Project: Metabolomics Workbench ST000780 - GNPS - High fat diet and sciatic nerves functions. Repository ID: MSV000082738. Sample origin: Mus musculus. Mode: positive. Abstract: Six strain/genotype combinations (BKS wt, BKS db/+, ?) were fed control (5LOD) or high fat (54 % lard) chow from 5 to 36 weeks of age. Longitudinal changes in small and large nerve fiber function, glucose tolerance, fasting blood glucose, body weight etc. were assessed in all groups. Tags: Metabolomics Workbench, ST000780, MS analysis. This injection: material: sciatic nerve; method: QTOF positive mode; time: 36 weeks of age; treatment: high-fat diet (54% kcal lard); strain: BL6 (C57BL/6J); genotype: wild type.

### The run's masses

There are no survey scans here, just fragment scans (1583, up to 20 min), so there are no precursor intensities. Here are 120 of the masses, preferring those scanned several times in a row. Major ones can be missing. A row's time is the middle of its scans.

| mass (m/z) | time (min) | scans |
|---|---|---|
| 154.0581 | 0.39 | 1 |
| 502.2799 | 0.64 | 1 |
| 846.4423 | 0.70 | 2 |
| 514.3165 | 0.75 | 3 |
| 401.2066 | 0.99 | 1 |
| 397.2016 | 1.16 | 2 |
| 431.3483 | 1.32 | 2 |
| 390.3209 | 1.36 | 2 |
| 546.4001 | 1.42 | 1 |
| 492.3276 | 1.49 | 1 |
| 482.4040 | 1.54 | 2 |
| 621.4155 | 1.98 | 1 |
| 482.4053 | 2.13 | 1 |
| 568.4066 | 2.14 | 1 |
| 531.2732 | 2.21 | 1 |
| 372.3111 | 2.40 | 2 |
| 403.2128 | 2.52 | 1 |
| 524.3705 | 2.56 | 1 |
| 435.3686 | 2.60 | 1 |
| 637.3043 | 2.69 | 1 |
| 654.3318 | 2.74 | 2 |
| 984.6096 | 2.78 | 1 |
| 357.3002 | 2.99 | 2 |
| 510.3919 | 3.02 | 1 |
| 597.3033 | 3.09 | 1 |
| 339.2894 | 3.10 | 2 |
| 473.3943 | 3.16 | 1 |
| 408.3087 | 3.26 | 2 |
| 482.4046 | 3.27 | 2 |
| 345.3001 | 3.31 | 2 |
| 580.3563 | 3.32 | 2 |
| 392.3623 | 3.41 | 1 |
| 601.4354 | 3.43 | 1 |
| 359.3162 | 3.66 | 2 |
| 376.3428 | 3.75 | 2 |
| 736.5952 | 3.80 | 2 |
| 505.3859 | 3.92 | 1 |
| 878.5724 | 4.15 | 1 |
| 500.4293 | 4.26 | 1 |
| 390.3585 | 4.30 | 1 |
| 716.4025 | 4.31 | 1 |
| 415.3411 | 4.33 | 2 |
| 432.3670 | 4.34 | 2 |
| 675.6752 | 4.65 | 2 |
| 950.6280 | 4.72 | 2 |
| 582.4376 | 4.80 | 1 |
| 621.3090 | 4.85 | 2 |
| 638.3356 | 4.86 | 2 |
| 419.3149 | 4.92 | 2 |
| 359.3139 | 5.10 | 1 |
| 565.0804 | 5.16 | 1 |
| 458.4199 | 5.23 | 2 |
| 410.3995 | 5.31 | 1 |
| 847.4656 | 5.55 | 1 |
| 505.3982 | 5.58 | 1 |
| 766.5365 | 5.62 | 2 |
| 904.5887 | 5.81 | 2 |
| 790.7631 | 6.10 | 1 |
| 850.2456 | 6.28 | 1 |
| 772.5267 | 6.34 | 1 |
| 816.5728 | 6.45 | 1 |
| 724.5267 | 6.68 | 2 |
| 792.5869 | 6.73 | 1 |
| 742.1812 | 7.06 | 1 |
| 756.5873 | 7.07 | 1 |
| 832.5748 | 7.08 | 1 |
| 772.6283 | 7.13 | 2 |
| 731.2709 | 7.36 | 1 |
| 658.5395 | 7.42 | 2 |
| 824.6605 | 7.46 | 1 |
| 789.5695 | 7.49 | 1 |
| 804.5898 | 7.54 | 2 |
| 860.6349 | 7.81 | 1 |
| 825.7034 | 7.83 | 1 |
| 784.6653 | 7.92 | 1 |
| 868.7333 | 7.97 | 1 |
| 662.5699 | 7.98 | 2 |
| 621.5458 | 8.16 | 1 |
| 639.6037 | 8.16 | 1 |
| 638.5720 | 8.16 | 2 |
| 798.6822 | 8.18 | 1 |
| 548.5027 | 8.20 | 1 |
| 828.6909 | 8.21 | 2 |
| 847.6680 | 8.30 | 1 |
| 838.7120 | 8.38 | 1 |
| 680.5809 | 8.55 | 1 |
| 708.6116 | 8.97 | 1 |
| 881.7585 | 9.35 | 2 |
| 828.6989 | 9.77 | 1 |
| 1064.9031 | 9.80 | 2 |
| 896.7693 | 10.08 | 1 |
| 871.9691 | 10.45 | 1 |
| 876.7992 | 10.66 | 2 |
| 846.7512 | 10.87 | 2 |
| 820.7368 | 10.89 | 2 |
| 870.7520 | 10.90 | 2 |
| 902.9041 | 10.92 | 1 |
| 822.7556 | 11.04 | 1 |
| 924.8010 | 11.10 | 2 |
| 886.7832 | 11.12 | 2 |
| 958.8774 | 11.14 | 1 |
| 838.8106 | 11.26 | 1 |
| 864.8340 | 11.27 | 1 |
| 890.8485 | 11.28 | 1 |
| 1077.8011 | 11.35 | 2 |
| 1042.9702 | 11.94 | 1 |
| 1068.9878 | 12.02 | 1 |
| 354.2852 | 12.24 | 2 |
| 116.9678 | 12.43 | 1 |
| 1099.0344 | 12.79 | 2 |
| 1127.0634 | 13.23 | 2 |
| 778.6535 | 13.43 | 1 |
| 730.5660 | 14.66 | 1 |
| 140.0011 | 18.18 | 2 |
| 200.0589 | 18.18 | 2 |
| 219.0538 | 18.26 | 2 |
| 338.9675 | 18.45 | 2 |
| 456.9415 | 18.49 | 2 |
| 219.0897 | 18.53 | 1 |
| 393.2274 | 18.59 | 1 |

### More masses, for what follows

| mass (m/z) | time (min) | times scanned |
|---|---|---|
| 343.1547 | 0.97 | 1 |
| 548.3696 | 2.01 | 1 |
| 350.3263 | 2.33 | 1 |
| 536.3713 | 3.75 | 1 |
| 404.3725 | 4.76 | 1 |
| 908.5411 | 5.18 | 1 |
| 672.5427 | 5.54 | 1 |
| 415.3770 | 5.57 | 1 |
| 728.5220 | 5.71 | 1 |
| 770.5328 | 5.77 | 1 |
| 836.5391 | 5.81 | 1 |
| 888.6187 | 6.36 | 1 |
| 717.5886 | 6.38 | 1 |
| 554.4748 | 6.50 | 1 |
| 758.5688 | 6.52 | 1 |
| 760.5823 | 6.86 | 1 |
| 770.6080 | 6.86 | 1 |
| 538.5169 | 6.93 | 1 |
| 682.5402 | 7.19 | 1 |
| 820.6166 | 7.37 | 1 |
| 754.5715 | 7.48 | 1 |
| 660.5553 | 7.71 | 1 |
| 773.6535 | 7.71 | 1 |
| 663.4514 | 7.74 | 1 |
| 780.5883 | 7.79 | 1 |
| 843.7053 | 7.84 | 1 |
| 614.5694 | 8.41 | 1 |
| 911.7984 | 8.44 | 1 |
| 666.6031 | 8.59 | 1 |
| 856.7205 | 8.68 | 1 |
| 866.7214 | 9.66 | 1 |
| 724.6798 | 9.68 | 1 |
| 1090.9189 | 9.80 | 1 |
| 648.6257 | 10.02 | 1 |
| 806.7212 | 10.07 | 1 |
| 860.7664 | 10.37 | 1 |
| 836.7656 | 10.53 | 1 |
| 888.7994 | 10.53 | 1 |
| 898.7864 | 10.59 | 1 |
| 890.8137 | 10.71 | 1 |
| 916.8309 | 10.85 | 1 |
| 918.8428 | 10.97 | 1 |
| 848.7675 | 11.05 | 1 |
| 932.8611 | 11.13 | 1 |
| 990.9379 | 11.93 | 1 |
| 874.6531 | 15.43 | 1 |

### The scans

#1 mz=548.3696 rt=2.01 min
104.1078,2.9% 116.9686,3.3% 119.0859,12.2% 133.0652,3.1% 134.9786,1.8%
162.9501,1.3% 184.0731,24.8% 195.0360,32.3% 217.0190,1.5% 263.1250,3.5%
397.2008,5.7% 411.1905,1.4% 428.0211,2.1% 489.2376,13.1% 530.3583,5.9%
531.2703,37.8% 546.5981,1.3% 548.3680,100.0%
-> Level 3: LPC 20:2 | C28H54NO7P | [M+H]+.
Peak assignments:
- 104.1078: C5H14NO+
- 119.0859: C9H11+
- 133.0652: C9H9O+
- 184.0731: C5H15NO4P+
- 530.3583: C28H53NO6P+
- 548.3680: precursor

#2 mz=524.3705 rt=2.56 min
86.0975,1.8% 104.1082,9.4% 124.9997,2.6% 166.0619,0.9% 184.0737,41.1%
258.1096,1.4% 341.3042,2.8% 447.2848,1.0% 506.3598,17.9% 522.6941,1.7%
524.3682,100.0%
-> Fragments are those of a lysophosphatidylcholine. Mass fits LPC 18:0, C26H54NO7P, as [M+H]+. Branching and the place of the chain on the backbone are not determined.
Peak assignments:
- 86.0975: C5H12N+
- 104.1082: C5H14NO+
- 124.9997: C2H6O4P+
- 184.0737: C5H15NO4P+
- 341.3042: C21H41O3+
- 506.3598: C26H53NO6P+
- 524.3682: precursor

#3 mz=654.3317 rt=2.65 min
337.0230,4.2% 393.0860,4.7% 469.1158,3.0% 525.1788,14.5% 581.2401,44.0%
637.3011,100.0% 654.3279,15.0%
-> [M+NH4]+ of C33H50O8P2; best candidate, uncertain: CC(C)(C)c1ccc(OP2(=O)OCC3(CO2)COP(=O)(Oc2ccc(C(C)(C)C)cc2C(C)(C)C)OC3)c(C(C)(C)C)c1. Confidence 0.63.
Peak assignments:
- 337.0230: C11H15O8P2+
- 393.0860: C15H23O8P2+
- 525.1788: C25H35O8P2+
- 581.2401: C29H43O8P2+
- 637.3011: C33H51O8P2+
- 654.3279: precursor
Possible structures for C33H50O8P2 [M+NH4]+ (probability):
- CC(C)(C)c1ccc(OP2(=O)OCC3(CO2)COP(=O)(Oc2ccc(C(C)(C)C)cc2C(C)(C)C)OC3)c(C(C)(C)C)c1 (63%)
- other (37%)

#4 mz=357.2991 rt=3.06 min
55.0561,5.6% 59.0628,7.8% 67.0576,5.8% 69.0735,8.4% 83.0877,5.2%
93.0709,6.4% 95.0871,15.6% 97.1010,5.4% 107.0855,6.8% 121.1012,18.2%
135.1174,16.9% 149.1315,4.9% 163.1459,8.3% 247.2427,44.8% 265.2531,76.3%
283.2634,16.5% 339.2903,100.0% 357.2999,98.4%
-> Lipid MG 18:1 (C21H40O4, [M+H]+), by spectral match.
Peak assignments:
- 93.0709: C7H9+
- 97.1010: C7H13+
- 107.0855: C8H11+
- 121.1012: C9H13+
- 135.1174: C10H15+
- 149.1315: C11H17+
- 247.2427: C18H31+
- 265.2531: C18H33O+
- 283.2634: C18H35O2+
- 339.2903: C21H39O3+
- 357.2999: precursor

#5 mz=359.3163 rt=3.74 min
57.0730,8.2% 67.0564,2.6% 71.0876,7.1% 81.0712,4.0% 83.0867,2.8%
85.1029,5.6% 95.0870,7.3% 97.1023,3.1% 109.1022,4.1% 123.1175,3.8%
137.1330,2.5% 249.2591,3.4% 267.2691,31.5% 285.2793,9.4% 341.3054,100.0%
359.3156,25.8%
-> Level 3: C21H42O4 | [M+H]+ | MG 18:0 or isomer.
Peak assignments:
- 83.0867: C6H11+
- 97.1023: C7H13+
- 109.1022: C8H13+
- 123.1175: C9H15+
- 137.1330: C10H17+
- 249.2591: C18H33+
- 267.2691: C18H35O+
- 285.2793: C18H37O2+
- 341.3054: C21H41O3+
- 359.3156: precursor

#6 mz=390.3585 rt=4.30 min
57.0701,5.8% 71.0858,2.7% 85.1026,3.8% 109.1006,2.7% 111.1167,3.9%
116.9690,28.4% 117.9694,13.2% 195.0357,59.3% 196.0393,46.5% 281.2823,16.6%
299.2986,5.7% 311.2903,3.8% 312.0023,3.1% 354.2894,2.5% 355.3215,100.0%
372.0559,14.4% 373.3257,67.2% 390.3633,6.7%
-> Tentatively the lipid MG 19:0 (C22H44O4, [M+NH4]+). Much of the strong signal is not assigned to this ion.

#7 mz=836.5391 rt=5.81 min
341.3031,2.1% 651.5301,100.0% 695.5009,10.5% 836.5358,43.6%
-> [M+H]+ of PS 40:6, C46H78NO10P (rule-based lipid annotation).
Peak assignments:
- 695.5009: C40H72O7P+
- 836.5358: precursor

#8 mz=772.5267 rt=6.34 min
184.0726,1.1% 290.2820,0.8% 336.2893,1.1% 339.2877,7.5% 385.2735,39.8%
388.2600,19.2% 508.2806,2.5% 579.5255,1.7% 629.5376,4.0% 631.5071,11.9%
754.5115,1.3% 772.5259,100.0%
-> Likely the lipid PE O-40:9 (C45H74NO7P, [M+H]+). Confidence 0.72.
Peak assignments:
- 339.2877: C21H39O3+
- 388.2600: C20H39NO4P+
- 508.2806: C27H43NO6P+
- 772.5259: precursor

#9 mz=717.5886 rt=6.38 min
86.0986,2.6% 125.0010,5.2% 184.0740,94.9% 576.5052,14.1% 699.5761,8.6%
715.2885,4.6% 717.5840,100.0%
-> sphingomyelin; SM 35:1;O2; C40H81N2O6P; [M+H]+. Sum composition; the individual chains are not resolved.
Peak assignments:
- 125.0010: C2H6O4P+
- 184.0740: C5H15NO4P+
- 699.5761: C40H80N2O5P+
- 717.5840: precursor

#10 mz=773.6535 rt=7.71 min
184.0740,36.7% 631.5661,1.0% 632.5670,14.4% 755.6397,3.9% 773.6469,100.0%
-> [M+H]+ of SM 39:1;O2, C44H89N2O6P (rule-based lipid annotation). Only the total of carbons and double bonds is known.
Peak assignments:
- 184.0740: C5H15NO4P+
- 755.6397: C44H88N2O5P+
- 773.6469: precursor

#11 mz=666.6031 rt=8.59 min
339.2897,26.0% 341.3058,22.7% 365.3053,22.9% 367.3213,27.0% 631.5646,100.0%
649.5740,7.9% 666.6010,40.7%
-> [M+NH4]+ of DG 38:2, C41H76O5 (rule-based lipid annotation).
Peak assignments:
- 339.2897: C21H39O3+
- 341.3058: C21H41O3+
- 365.3053: C23H41O3+
- 367.3213: C23H43O3+
- 631.5646: C41H75O4+
- 649.5740: C41H77O5+
- 666.6010: precursor

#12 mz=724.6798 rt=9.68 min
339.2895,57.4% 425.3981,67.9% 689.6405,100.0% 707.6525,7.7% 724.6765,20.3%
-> DG 18:1_24:0, C45H86O5, [M+NH4]+; diacylglycerol by its class-specific fragments. Double-bond positions are not determined.
Peak assignments:
- 339.2895: C21H39O3+
- 425.3981: C27H53O3+
- 689.6405: C45H85O4+
- 707.6525: C45H87O5+
- 724.6765: precursor

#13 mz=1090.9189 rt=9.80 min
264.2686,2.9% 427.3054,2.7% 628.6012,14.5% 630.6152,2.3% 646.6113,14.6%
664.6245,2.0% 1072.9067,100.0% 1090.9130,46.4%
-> [M+H]+ of C66H123NO10; a weak lead is CCCCCCC=CCCCCCCCCCC(=O)OC1C(OCC(NC(=O)C(O)CCCCCCCCCCCCCCC=CCCCCCCCC)C(O)C=CCCCCCCCCCCC)OC(CO)C(O)C1O or something close to it. Confidence 0.53.
Peak assignments:
- 628.6012: C42H78NO2+
- 646.6113: C42H80NO3+
- 1072.9067: C66H122NO9+
- 1090.9130: precursor

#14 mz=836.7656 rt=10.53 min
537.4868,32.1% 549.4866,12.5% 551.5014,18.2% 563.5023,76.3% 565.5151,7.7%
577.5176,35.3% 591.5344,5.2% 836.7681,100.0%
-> triacylglycerol; TG 49:1; C52H98O6; [M+NH4]+. Sum composition; the individual chains are not resolved.
Peak assignments:
- 537.4868: C34H65O4+
- 549.4866: C35H65O4+
- 551.5014: C35H67O4+
- 563.5023: C36H67O4+
- 565.5151: C36H69O4+
- 577.5176: C37H69O4+
- 591.5344: C38H71O4+
- 836.7681: precursor

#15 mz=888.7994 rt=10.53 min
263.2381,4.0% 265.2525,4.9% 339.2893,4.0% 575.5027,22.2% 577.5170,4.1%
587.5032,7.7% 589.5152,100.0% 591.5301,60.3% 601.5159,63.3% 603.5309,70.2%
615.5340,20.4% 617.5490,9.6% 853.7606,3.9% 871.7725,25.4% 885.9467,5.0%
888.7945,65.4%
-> triacylglycerol; TG 53:3; C56H102O6; [M+NH4]+. Sum composition; the individual chains are not resolved.
Peak assignments:
- 265.2525: C18H33O+
- 575.5027: C37H67O4+
- 577.5170: C37H69O4+
- 587.5032: C38H67O4+
- 589.5152: C38H69O4+
- 601.5159: C39H69O4+
- 603.5309: C39H71O4+
- 615.5340: C40H71O4+
- 617.5490: C40H73O4+
- 871.7725: C56H103O6+
- 888.7945: precursor

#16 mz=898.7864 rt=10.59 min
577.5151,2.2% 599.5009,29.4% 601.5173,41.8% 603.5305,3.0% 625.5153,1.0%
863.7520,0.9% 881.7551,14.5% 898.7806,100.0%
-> Level 3: TG 54:5 | C57H100O6 | [M+NH4]+.
Peak assignments:
- 577.5151: C37H69O4+
- 599.5009: C39H67O4+
- 601.5173: C39H69O4+
- 603.5305: C39H71O4+
- 881.7551: C57H101O6+
- 898.7806: precursor

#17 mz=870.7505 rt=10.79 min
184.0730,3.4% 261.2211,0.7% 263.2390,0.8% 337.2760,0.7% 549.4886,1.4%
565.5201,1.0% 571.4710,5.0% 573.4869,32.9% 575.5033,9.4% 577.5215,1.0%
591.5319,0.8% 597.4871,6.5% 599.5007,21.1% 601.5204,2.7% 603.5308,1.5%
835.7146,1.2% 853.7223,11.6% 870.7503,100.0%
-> Lipid: TG 52:5 (C55H96O6, [M+NH4]+).
Peak assignments:
- 549.4886: C35H65O4+
- 571.4710: C37H63O4+
- 573.4869: C37H65O4+
- 575.5033: C37H67O4+
- 597.4871: C39H65O4+
- 599.5007: C39H67O4+
- 601.5204: C39H69O4+
- 603.5308: C39H71O4+
- 853.7223: C55H97O6+
- 870.7503: precursor

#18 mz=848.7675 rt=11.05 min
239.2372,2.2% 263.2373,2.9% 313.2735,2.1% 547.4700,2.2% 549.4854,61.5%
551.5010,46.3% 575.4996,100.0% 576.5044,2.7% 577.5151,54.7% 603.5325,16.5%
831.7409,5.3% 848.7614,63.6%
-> [M+NH4]+ of TG 50:2, C53H98O6 (rule-based lipid annotation).
Peak assignments:
- 549.4854: C35H65O4+
- 551.5010: C35H67O4+
- 575.4996: C37H67O4+
- 577.5151: C37H69O4+
- 603.5325: C39H71O4+
- 831.7409: C53H99O6+
- 848.7614: precursor

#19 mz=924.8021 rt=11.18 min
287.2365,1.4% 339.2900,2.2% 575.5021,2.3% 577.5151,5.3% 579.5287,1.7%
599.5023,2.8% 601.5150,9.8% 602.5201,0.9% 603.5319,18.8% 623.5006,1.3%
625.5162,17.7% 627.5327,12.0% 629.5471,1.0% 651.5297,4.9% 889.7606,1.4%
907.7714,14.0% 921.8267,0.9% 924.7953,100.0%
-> Level 3: TG 56:6 | C59H102O6 | [M+NH4]+. Sum composition; the individual chains are not resolved.
Peak assignments:
- 287.2365: C20H31O+
- 339.2900: C21H39O3+
- 575.5021: C37H67O4+
- 577.5151: C37H69O4+
- 599.5023: C39H67O4+
- 601.5150: C39H69O4+
- 603.5319: C39H71O4+
- 623.5006: C41H67O4+
- 625.5162: C41H69O4+
- 627.5327: C41H71O4+
- 629.5471: C41H73O4+
- 889.7606: C59H101O5+
- 907.7714: C59H103O6+
- 924.7953: precursor

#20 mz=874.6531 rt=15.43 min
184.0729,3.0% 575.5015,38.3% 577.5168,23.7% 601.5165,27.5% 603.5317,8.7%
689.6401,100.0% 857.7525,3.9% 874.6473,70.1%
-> Fragments are those of a phosphatidylserine. Mass fits PS 42:1, C48H92NO10P, as [M+H]+. Only the total of carbons and double bonds is known.
Peak assignments:
- 575.5015: C37H67O4+
- 577.5168: C37H69O4+
- 601.5165: C39H69O4+
- 603.5317: C39H71O4+
- 874.6473: precursor

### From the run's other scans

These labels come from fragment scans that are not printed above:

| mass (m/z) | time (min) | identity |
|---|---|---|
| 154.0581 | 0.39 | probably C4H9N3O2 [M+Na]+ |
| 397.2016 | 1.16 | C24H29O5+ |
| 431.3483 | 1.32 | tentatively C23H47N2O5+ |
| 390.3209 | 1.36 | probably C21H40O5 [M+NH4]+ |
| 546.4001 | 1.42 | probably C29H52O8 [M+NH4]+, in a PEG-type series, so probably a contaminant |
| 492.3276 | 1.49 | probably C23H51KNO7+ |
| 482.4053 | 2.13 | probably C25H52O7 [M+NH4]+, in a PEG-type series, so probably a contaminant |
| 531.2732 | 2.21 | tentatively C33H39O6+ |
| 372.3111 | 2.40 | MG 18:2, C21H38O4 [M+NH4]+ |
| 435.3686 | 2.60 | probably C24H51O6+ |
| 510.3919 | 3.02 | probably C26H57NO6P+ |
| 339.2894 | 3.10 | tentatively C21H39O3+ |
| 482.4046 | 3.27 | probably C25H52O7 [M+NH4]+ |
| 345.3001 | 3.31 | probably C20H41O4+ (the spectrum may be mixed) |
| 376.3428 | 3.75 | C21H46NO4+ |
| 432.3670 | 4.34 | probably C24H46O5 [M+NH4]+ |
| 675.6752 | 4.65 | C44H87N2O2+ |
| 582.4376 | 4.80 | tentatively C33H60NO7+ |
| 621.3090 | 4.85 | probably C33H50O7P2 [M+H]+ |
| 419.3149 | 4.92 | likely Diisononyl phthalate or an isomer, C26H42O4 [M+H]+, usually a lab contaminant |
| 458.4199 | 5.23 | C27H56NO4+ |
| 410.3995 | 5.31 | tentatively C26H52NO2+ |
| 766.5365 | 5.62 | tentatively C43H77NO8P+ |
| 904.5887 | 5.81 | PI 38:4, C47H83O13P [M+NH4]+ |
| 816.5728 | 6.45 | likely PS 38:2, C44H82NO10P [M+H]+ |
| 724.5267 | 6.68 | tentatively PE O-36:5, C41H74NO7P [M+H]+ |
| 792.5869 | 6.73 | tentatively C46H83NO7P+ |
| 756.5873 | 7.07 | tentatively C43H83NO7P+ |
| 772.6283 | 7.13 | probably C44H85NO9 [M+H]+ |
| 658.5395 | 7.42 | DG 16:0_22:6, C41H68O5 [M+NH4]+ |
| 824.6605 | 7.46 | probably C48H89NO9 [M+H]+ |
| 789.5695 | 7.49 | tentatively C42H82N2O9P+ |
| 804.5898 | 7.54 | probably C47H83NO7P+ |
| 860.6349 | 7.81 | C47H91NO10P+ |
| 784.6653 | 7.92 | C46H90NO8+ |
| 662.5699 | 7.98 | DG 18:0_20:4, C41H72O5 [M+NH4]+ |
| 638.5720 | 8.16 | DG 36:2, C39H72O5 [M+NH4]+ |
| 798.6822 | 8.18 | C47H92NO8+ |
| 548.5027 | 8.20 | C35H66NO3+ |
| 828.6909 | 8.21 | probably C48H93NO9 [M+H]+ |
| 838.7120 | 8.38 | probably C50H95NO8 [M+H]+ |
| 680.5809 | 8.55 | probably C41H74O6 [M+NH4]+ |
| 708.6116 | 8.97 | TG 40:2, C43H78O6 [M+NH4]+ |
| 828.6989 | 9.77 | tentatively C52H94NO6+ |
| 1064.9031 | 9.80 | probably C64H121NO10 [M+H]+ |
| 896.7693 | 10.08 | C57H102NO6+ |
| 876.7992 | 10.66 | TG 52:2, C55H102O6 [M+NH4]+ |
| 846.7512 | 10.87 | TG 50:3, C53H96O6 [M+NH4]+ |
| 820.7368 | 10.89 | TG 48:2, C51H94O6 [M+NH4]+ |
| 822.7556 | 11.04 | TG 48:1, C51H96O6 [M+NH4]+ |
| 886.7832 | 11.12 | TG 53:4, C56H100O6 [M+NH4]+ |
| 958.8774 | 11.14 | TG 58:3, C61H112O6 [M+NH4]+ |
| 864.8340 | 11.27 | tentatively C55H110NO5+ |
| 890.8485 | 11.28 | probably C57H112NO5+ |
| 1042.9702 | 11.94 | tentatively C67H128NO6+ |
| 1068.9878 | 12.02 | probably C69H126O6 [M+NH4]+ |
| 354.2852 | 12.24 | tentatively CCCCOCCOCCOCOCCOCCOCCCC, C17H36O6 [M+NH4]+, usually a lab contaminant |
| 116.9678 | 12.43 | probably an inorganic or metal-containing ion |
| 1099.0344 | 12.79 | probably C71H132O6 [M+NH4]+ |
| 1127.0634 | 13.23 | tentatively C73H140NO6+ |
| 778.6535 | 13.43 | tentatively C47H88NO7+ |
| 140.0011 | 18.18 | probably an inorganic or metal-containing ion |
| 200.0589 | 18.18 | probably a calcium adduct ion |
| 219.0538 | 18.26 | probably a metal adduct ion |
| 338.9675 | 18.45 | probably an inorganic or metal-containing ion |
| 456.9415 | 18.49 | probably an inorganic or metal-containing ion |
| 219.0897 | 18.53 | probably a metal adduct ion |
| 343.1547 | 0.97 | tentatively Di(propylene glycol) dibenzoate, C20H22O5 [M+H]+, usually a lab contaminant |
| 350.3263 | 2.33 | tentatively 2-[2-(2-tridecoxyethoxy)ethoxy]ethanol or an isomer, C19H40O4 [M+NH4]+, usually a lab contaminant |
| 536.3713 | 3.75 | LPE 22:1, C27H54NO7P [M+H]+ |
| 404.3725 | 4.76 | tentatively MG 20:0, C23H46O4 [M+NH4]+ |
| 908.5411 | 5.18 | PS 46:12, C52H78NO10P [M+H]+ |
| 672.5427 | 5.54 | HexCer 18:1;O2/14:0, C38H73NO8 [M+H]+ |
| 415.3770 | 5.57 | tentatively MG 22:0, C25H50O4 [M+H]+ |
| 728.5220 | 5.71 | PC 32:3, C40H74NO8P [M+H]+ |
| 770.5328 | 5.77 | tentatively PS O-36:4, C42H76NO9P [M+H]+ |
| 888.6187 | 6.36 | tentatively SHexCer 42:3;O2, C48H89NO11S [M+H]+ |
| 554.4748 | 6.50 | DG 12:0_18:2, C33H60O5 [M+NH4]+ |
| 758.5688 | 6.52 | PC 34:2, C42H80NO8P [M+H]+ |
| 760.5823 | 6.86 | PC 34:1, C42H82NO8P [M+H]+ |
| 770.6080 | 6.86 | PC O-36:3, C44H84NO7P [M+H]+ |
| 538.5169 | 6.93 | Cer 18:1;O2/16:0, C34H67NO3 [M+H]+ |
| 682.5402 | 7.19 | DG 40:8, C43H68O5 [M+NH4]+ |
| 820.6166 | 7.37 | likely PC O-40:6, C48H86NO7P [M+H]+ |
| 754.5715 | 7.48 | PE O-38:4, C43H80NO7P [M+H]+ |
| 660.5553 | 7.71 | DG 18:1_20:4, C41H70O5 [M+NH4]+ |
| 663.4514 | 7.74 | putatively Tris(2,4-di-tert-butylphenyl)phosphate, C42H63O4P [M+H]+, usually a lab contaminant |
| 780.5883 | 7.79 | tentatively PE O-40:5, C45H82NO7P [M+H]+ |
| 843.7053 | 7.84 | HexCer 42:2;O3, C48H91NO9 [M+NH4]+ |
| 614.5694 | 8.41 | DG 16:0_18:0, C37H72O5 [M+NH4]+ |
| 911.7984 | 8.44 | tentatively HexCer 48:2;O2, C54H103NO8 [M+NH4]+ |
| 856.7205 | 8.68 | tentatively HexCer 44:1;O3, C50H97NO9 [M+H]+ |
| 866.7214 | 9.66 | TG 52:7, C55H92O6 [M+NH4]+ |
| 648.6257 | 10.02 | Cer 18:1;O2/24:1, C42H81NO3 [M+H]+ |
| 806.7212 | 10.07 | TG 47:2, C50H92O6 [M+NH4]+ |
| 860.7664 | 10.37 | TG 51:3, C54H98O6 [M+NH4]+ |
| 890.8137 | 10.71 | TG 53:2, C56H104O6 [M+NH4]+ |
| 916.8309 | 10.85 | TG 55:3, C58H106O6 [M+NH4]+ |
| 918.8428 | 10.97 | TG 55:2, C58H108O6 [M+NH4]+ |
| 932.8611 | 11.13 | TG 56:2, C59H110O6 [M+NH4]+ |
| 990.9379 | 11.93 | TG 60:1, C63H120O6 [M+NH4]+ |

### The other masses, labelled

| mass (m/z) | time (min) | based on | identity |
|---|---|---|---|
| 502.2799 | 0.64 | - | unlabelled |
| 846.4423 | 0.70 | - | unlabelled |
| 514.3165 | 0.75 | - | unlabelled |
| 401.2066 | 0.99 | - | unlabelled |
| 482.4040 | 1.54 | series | probably a PEG-type polymer or detergent, one of a series with steps of C2H4O |
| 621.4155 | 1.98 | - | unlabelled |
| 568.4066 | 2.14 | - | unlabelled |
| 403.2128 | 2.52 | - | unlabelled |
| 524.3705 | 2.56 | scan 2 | LPC 18:0, C26H54NO7P [M+H]+ |
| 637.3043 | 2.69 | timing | probably [M+H]+ of the molecule that gives 654.3318 (C33H50O8P2), usually a lab contaminant |
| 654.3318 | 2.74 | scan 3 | tentatively CC(C)(C)c1ccc(OP2(=O)OCC3(CO2)COP(=O)(Oc2ccc(C(C)(C)C)cc2C(C)(C)C)OC3)c(C(C)(C)C)c1, C33H50O8P2 [M+NH4]+, usually a lab contaminant |
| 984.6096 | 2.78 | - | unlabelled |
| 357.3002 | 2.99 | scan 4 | putatively MG 18:1, C21H40O4 [M+H]+ |
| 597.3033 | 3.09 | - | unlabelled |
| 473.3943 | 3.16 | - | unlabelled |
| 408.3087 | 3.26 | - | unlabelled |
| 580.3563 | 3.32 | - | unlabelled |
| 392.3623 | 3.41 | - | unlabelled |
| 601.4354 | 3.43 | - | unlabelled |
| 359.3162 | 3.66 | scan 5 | tentatively MG 18:0 or an isomer, C21H42O4 [M+H]+ |
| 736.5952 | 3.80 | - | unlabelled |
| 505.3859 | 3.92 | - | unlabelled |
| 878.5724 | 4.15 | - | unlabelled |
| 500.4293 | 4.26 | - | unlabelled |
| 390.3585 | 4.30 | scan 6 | tentatively MG 19:0, C22H44O4 [M+NH4]+ (the spectrum may be mixed) |
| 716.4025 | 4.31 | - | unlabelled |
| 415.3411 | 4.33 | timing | probably [M+H]+ of the molecule that gives 432.3670 (C24H46O5) |
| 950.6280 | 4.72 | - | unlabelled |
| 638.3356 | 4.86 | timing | probably [M+NH4]+ of the molecule that gives 621.3090 (C33H50O7P2) |
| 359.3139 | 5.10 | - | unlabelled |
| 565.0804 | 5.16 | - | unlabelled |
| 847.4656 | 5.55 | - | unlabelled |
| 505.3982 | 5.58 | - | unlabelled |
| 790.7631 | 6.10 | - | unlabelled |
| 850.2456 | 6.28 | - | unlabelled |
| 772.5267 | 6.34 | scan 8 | likely PE O-40:9, C45H74NO7P [M+H]+ |
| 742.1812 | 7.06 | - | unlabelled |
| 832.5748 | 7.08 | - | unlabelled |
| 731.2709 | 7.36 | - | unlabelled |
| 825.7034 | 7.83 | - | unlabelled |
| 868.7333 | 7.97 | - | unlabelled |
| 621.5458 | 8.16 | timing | probably [M+H]+ of the molecule that gives 638.5720 (DG 36:2) |
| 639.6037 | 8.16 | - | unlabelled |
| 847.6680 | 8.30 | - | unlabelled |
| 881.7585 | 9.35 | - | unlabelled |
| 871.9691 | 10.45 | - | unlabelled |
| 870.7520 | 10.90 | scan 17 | TG 52:5, C55H96O6 [M+NH4]+ |
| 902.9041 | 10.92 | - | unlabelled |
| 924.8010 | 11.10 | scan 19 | TG 56:6, C59H102O6 [M+NH4]+ |
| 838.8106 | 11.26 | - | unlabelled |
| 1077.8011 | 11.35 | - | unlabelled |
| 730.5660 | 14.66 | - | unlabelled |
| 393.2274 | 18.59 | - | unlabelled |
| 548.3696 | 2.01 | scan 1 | LPC 20:2, C28H54NO7P [M+H]+ |
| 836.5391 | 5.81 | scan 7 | PS 40:6, C46H78NO10P [M+H]+ |
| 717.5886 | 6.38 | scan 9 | SM 35:1;O2, C40H81N2O6P [M+H]+ |
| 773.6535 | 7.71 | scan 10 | SM 39:1;O2, C44H89N2O6P [M+H]+ |
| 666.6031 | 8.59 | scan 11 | DG 38:2, C41H76O5 [M+NH4]+ |
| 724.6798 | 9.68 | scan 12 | DG 18:1_24:0, C45H86O5 [M+NH4]+ |
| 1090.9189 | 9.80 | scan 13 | tentatively CCCCCCC=CCCCCCCCCCC(=O)OC1C(OCC(NC(=O)C(O)CCCCCCCCCCCCCCC=CCCCCCCCC)C(O)C=CCCCCCCCCCCC)OC(CO)C(O)C1O or an isomer, C66H123NO10 [M+H]+ |
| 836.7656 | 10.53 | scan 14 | TG 49:1, C52H98O6 [M+NH4]+ |
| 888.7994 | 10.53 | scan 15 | TG 53:3, C56H102O6 [M+NH4]+ |
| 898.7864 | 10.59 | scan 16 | TG 54:5, C57H100O6 [M+NH4]+ |
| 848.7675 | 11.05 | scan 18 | TG 50:2, C53H98O6 [M+NH4]+ |
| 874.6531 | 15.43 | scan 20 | PS 42:1, C48H92NO10P [M+H]+ |

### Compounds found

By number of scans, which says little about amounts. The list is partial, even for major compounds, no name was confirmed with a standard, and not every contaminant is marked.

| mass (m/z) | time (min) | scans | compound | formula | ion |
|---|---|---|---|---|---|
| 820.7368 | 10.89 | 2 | TG 48:2 | C51H94O6 | [M+NH4]+ |
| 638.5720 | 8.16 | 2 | DG 36:2 | C39H72O5 | [M+NH4]+ |
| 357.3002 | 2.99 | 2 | putatively MG 18:1 | C21H40O4 | [M+H]+ |
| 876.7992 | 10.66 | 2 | TG 52:2 | C55H102O6 | [M+NH4]+ |
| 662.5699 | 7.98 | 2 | DG 18:0_20:4 | C41H72O5 | [M+NH4]+ |
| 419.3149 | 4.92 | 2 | likely Diisononyl phthalate or an isomer, usually a lab contaminant | C26H42O4 | [M+H]+ |
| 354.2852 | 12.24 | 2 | tentatively CCCCOCCOCCOCOCCOCCOCCCC, usually a lab contaminant | C17H36O6 | [M+NH4]+ |
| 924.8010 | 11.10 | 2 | TG 56:6 | C59H102O6 | [M+NH4]+ |
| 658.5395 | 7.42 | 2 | DG 16:0_22:6 | C41H68O5 | [M+NH4]+ |
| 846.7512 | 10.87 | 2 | TG 50:3 | C53H96O6 | [M+NH4]+ |
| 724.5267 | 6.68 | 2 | tentatively PE O-36:5 | C41H74NO7P | [M+H]+ |
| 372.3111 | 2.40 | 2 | MG 18:2 | C21H38O4 | [M+NH4]+ |
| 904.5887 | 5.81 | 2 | PI 38:4 | C47H83O13P | [M+NH4]+ |
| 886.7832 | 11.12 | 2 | TG 53:4 | C56H100O6 | [M+NH4]+ |
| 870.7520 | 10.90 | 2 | TG 52:5 | C55H96O6 | [M+NH4]+ |
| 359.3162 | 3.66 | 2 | tentatively MG 18:0 or an isomer | C21H42O4 | [M+H]+ |
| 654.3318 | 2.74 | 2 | tentatively CC(C)(C)c1ccc(OP2(=O)OCC3(CO2)COP(=O)(Oc2ccc(C(C)(C)C)cc2C(C)(C)C)OC3)c(C(C)(C)C)c1, usually a lab contaminant | C33H50O8P2 | [M+NH4]+ |
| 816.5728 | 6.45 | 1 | likely PS 38:2 | C44H82NO10P | [M+H]+ |
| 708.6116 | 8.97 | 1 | TG 40:2 | C43H78O6 | [M+NH4]+ |
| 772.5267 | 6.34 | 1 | likely PE O-40:9 | C45H74NO7P | [M+H]+ |
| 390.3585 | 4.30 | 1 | tentatively MG 19:0 (the spectrum may be mixed) | C22H44O4 | [M+NH4]+ |
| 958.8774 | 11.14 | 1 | TG 58:3 | C61H112O6 | [M+NH4]+ |
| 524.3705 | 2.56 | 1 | LPC 18:0 | C26H54NO7P | [M+H]+ |
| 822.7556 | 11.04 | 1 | TG 48:1 | C51H96O6 | [M+NH4]+ |
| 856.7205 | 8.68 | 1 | tentatively HexCer 44:1;O3 | C50H97NO9 | [M+H]+ |
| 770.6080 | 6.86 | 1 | PC O-36:3 | C44H84NO7P | [M+H]+ |
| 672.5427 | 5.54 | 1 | HexCer 18:1;O2/14:0 | C38H73NO8 | [M+H]+ |
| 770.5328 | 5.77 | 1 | tentatively PS O-36:4 | C42H76NO9P | [M+H]+ |
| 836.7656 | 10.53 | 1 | TG 49:1 | C52H98O6 | [M+NH4]+ |
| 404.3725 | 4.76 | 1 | tentatively MG 20:0 | C23H46O4 | [M+NH4]+ |
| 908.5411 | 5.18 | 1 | PS 46:12 | C52H78NO10P | [M+H]+ |
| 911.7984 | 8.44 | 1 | tentatively HexCer 48:2;O2 | C54H103NO8 | [M+NH4]+ |
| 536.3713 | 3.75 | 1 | LPE 22:1 | C27H54NO7P | [M+H]+ |
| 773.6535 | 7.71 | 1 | SM 39:1;O2 | C44H89N2O6P | [M+H]+ |
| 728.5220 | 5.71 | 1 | PC 32:3 | C40H74NO8P | [M+H]+ |
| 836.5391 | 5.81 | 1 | PS 40:6 | C46H78NO10P | [M+H]+ |
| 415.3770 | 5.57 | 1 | tentatively MG 22:0 | C25H50O4 | [M+H]+ |
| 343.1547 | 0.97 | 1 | tentatively Di(propylene glycol) dibenzoate, usually a lab contaminant | C20H22O5 | [M+H]+ |
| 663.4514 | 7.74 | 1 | putatively Tris(2,4-di-tert-butylphenyl)phosphate, usually a lab contaminant | C42H63O4P | [M+H]+ |
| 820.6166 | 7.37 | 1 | likely PC O-40:6 | C48H86NO7P | [M+H]+ |
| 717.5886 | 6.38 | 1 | SM 35:1;O2 | C40H81N2O6P | [M+H]+ |
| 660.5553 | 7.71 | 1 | DG 18:1_20:4 | C41H70O5 | [M+NH4]+ |
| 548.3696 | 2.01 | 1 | LPC 20:2 | C28H54NO7P | [M+H]+ |
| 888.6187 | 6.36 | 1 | tentatively SHexCer 42:3;O2 | C48H89NO11S | [M+H]+ |
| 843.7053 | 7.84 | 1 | HexCer 42:2;O3 | C48H91NO9 | [M+NH4]+ |
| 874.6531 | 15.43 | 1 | PS 42:1 | C48H92NO10P | [M+H]+ |
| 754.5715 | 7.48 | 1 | PE O-38:4 | C43H80NO7P | [M+H]+ |
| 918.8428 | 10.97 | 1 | TG 55:2 | C58H108O6 | [M+NH4]+ |
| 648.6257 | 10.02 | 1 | Cer 18:1;O2/24:1 | C42H81NO3 | [M+H]+ |
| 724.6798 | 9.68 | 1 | DG 18:1_24:0 | C45H86O5 | [M+NH4]+ |
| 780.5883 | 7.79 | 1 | tentatively PE O-40:5 | C45H82NO7P | [M+H]+ |
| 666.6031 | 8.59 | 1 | DG 38:2 | C41H76O5 | [M+NH4]+ |
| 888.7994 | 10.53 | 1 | TG 53:3 | C56H102O6 | [M+NH4]+ |
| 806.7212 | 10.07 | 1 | TG 47:2 | C50H92O6 | [M+NH4]+ |
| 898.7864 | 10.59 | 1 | TG 54:5 | C57H100O6 | [M+NH4]+ |
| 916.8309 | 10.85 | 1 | TG 55:3 | C58H106O6 | [M+NH4]+ |
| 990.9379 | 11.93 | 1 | TG 60:1 | C63H120O6 | [M+NH4]+ |
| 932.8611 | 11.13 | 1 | TG 56:2 | C59H110O6 | [M+NH4]+ |
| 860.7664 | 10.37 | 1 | TG 51:3 | C54H98O6 | [M+NH4]+ |
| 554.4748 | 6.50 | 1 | DG 12:0_18:2 | C33H60O5 | [M+NH4]+ |
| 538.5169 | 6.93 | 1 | Cer 18:1;O2/16:0 | C34H67NO3 | [M+H]+ |
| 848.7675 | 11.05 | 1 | TG 50:2 | C53H98O6 | [M+NH4]+ |
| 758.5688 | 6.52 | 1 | PC 34:2 | C42H80NO8P | [M+H]+ |
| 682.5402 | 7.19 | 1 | DG 40:8 | C43H68O5 | [M+NH4]+ |
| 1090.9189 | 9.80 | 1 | tentatively CCCCCCC=CCCCCCCCCCC(=O)OC1C(OCC(NC(=O)C(O)CCCCCCCCCCCCCCC=CCCCCCCCC)C(O)C=CCCCCCCCCCCC)OC(CO)C(O)C1O or an isomer | C66H123NO10 | [M+H]+ |
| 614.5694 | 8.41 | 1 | DG 16:0_18:0 | C37H72O5 | [M+NH4]+ |
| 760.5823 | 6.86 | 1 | PC 34:1 | C42H82NO8P | [M+H]+ |
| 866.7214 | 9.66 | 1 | TG 52:7 | C55H92O6 | [M+NH4]+ |
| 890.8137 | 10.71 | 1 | TG 53:2 | C56H104O6 | [M+NH4]+ |
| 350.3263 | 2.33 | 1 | tentatively 2-[2-(2-tridecoxyethoxy)ethoxy]ethanol or an isomer, usually a lab contaminant | C19H40O4 | [M+NH4]+ |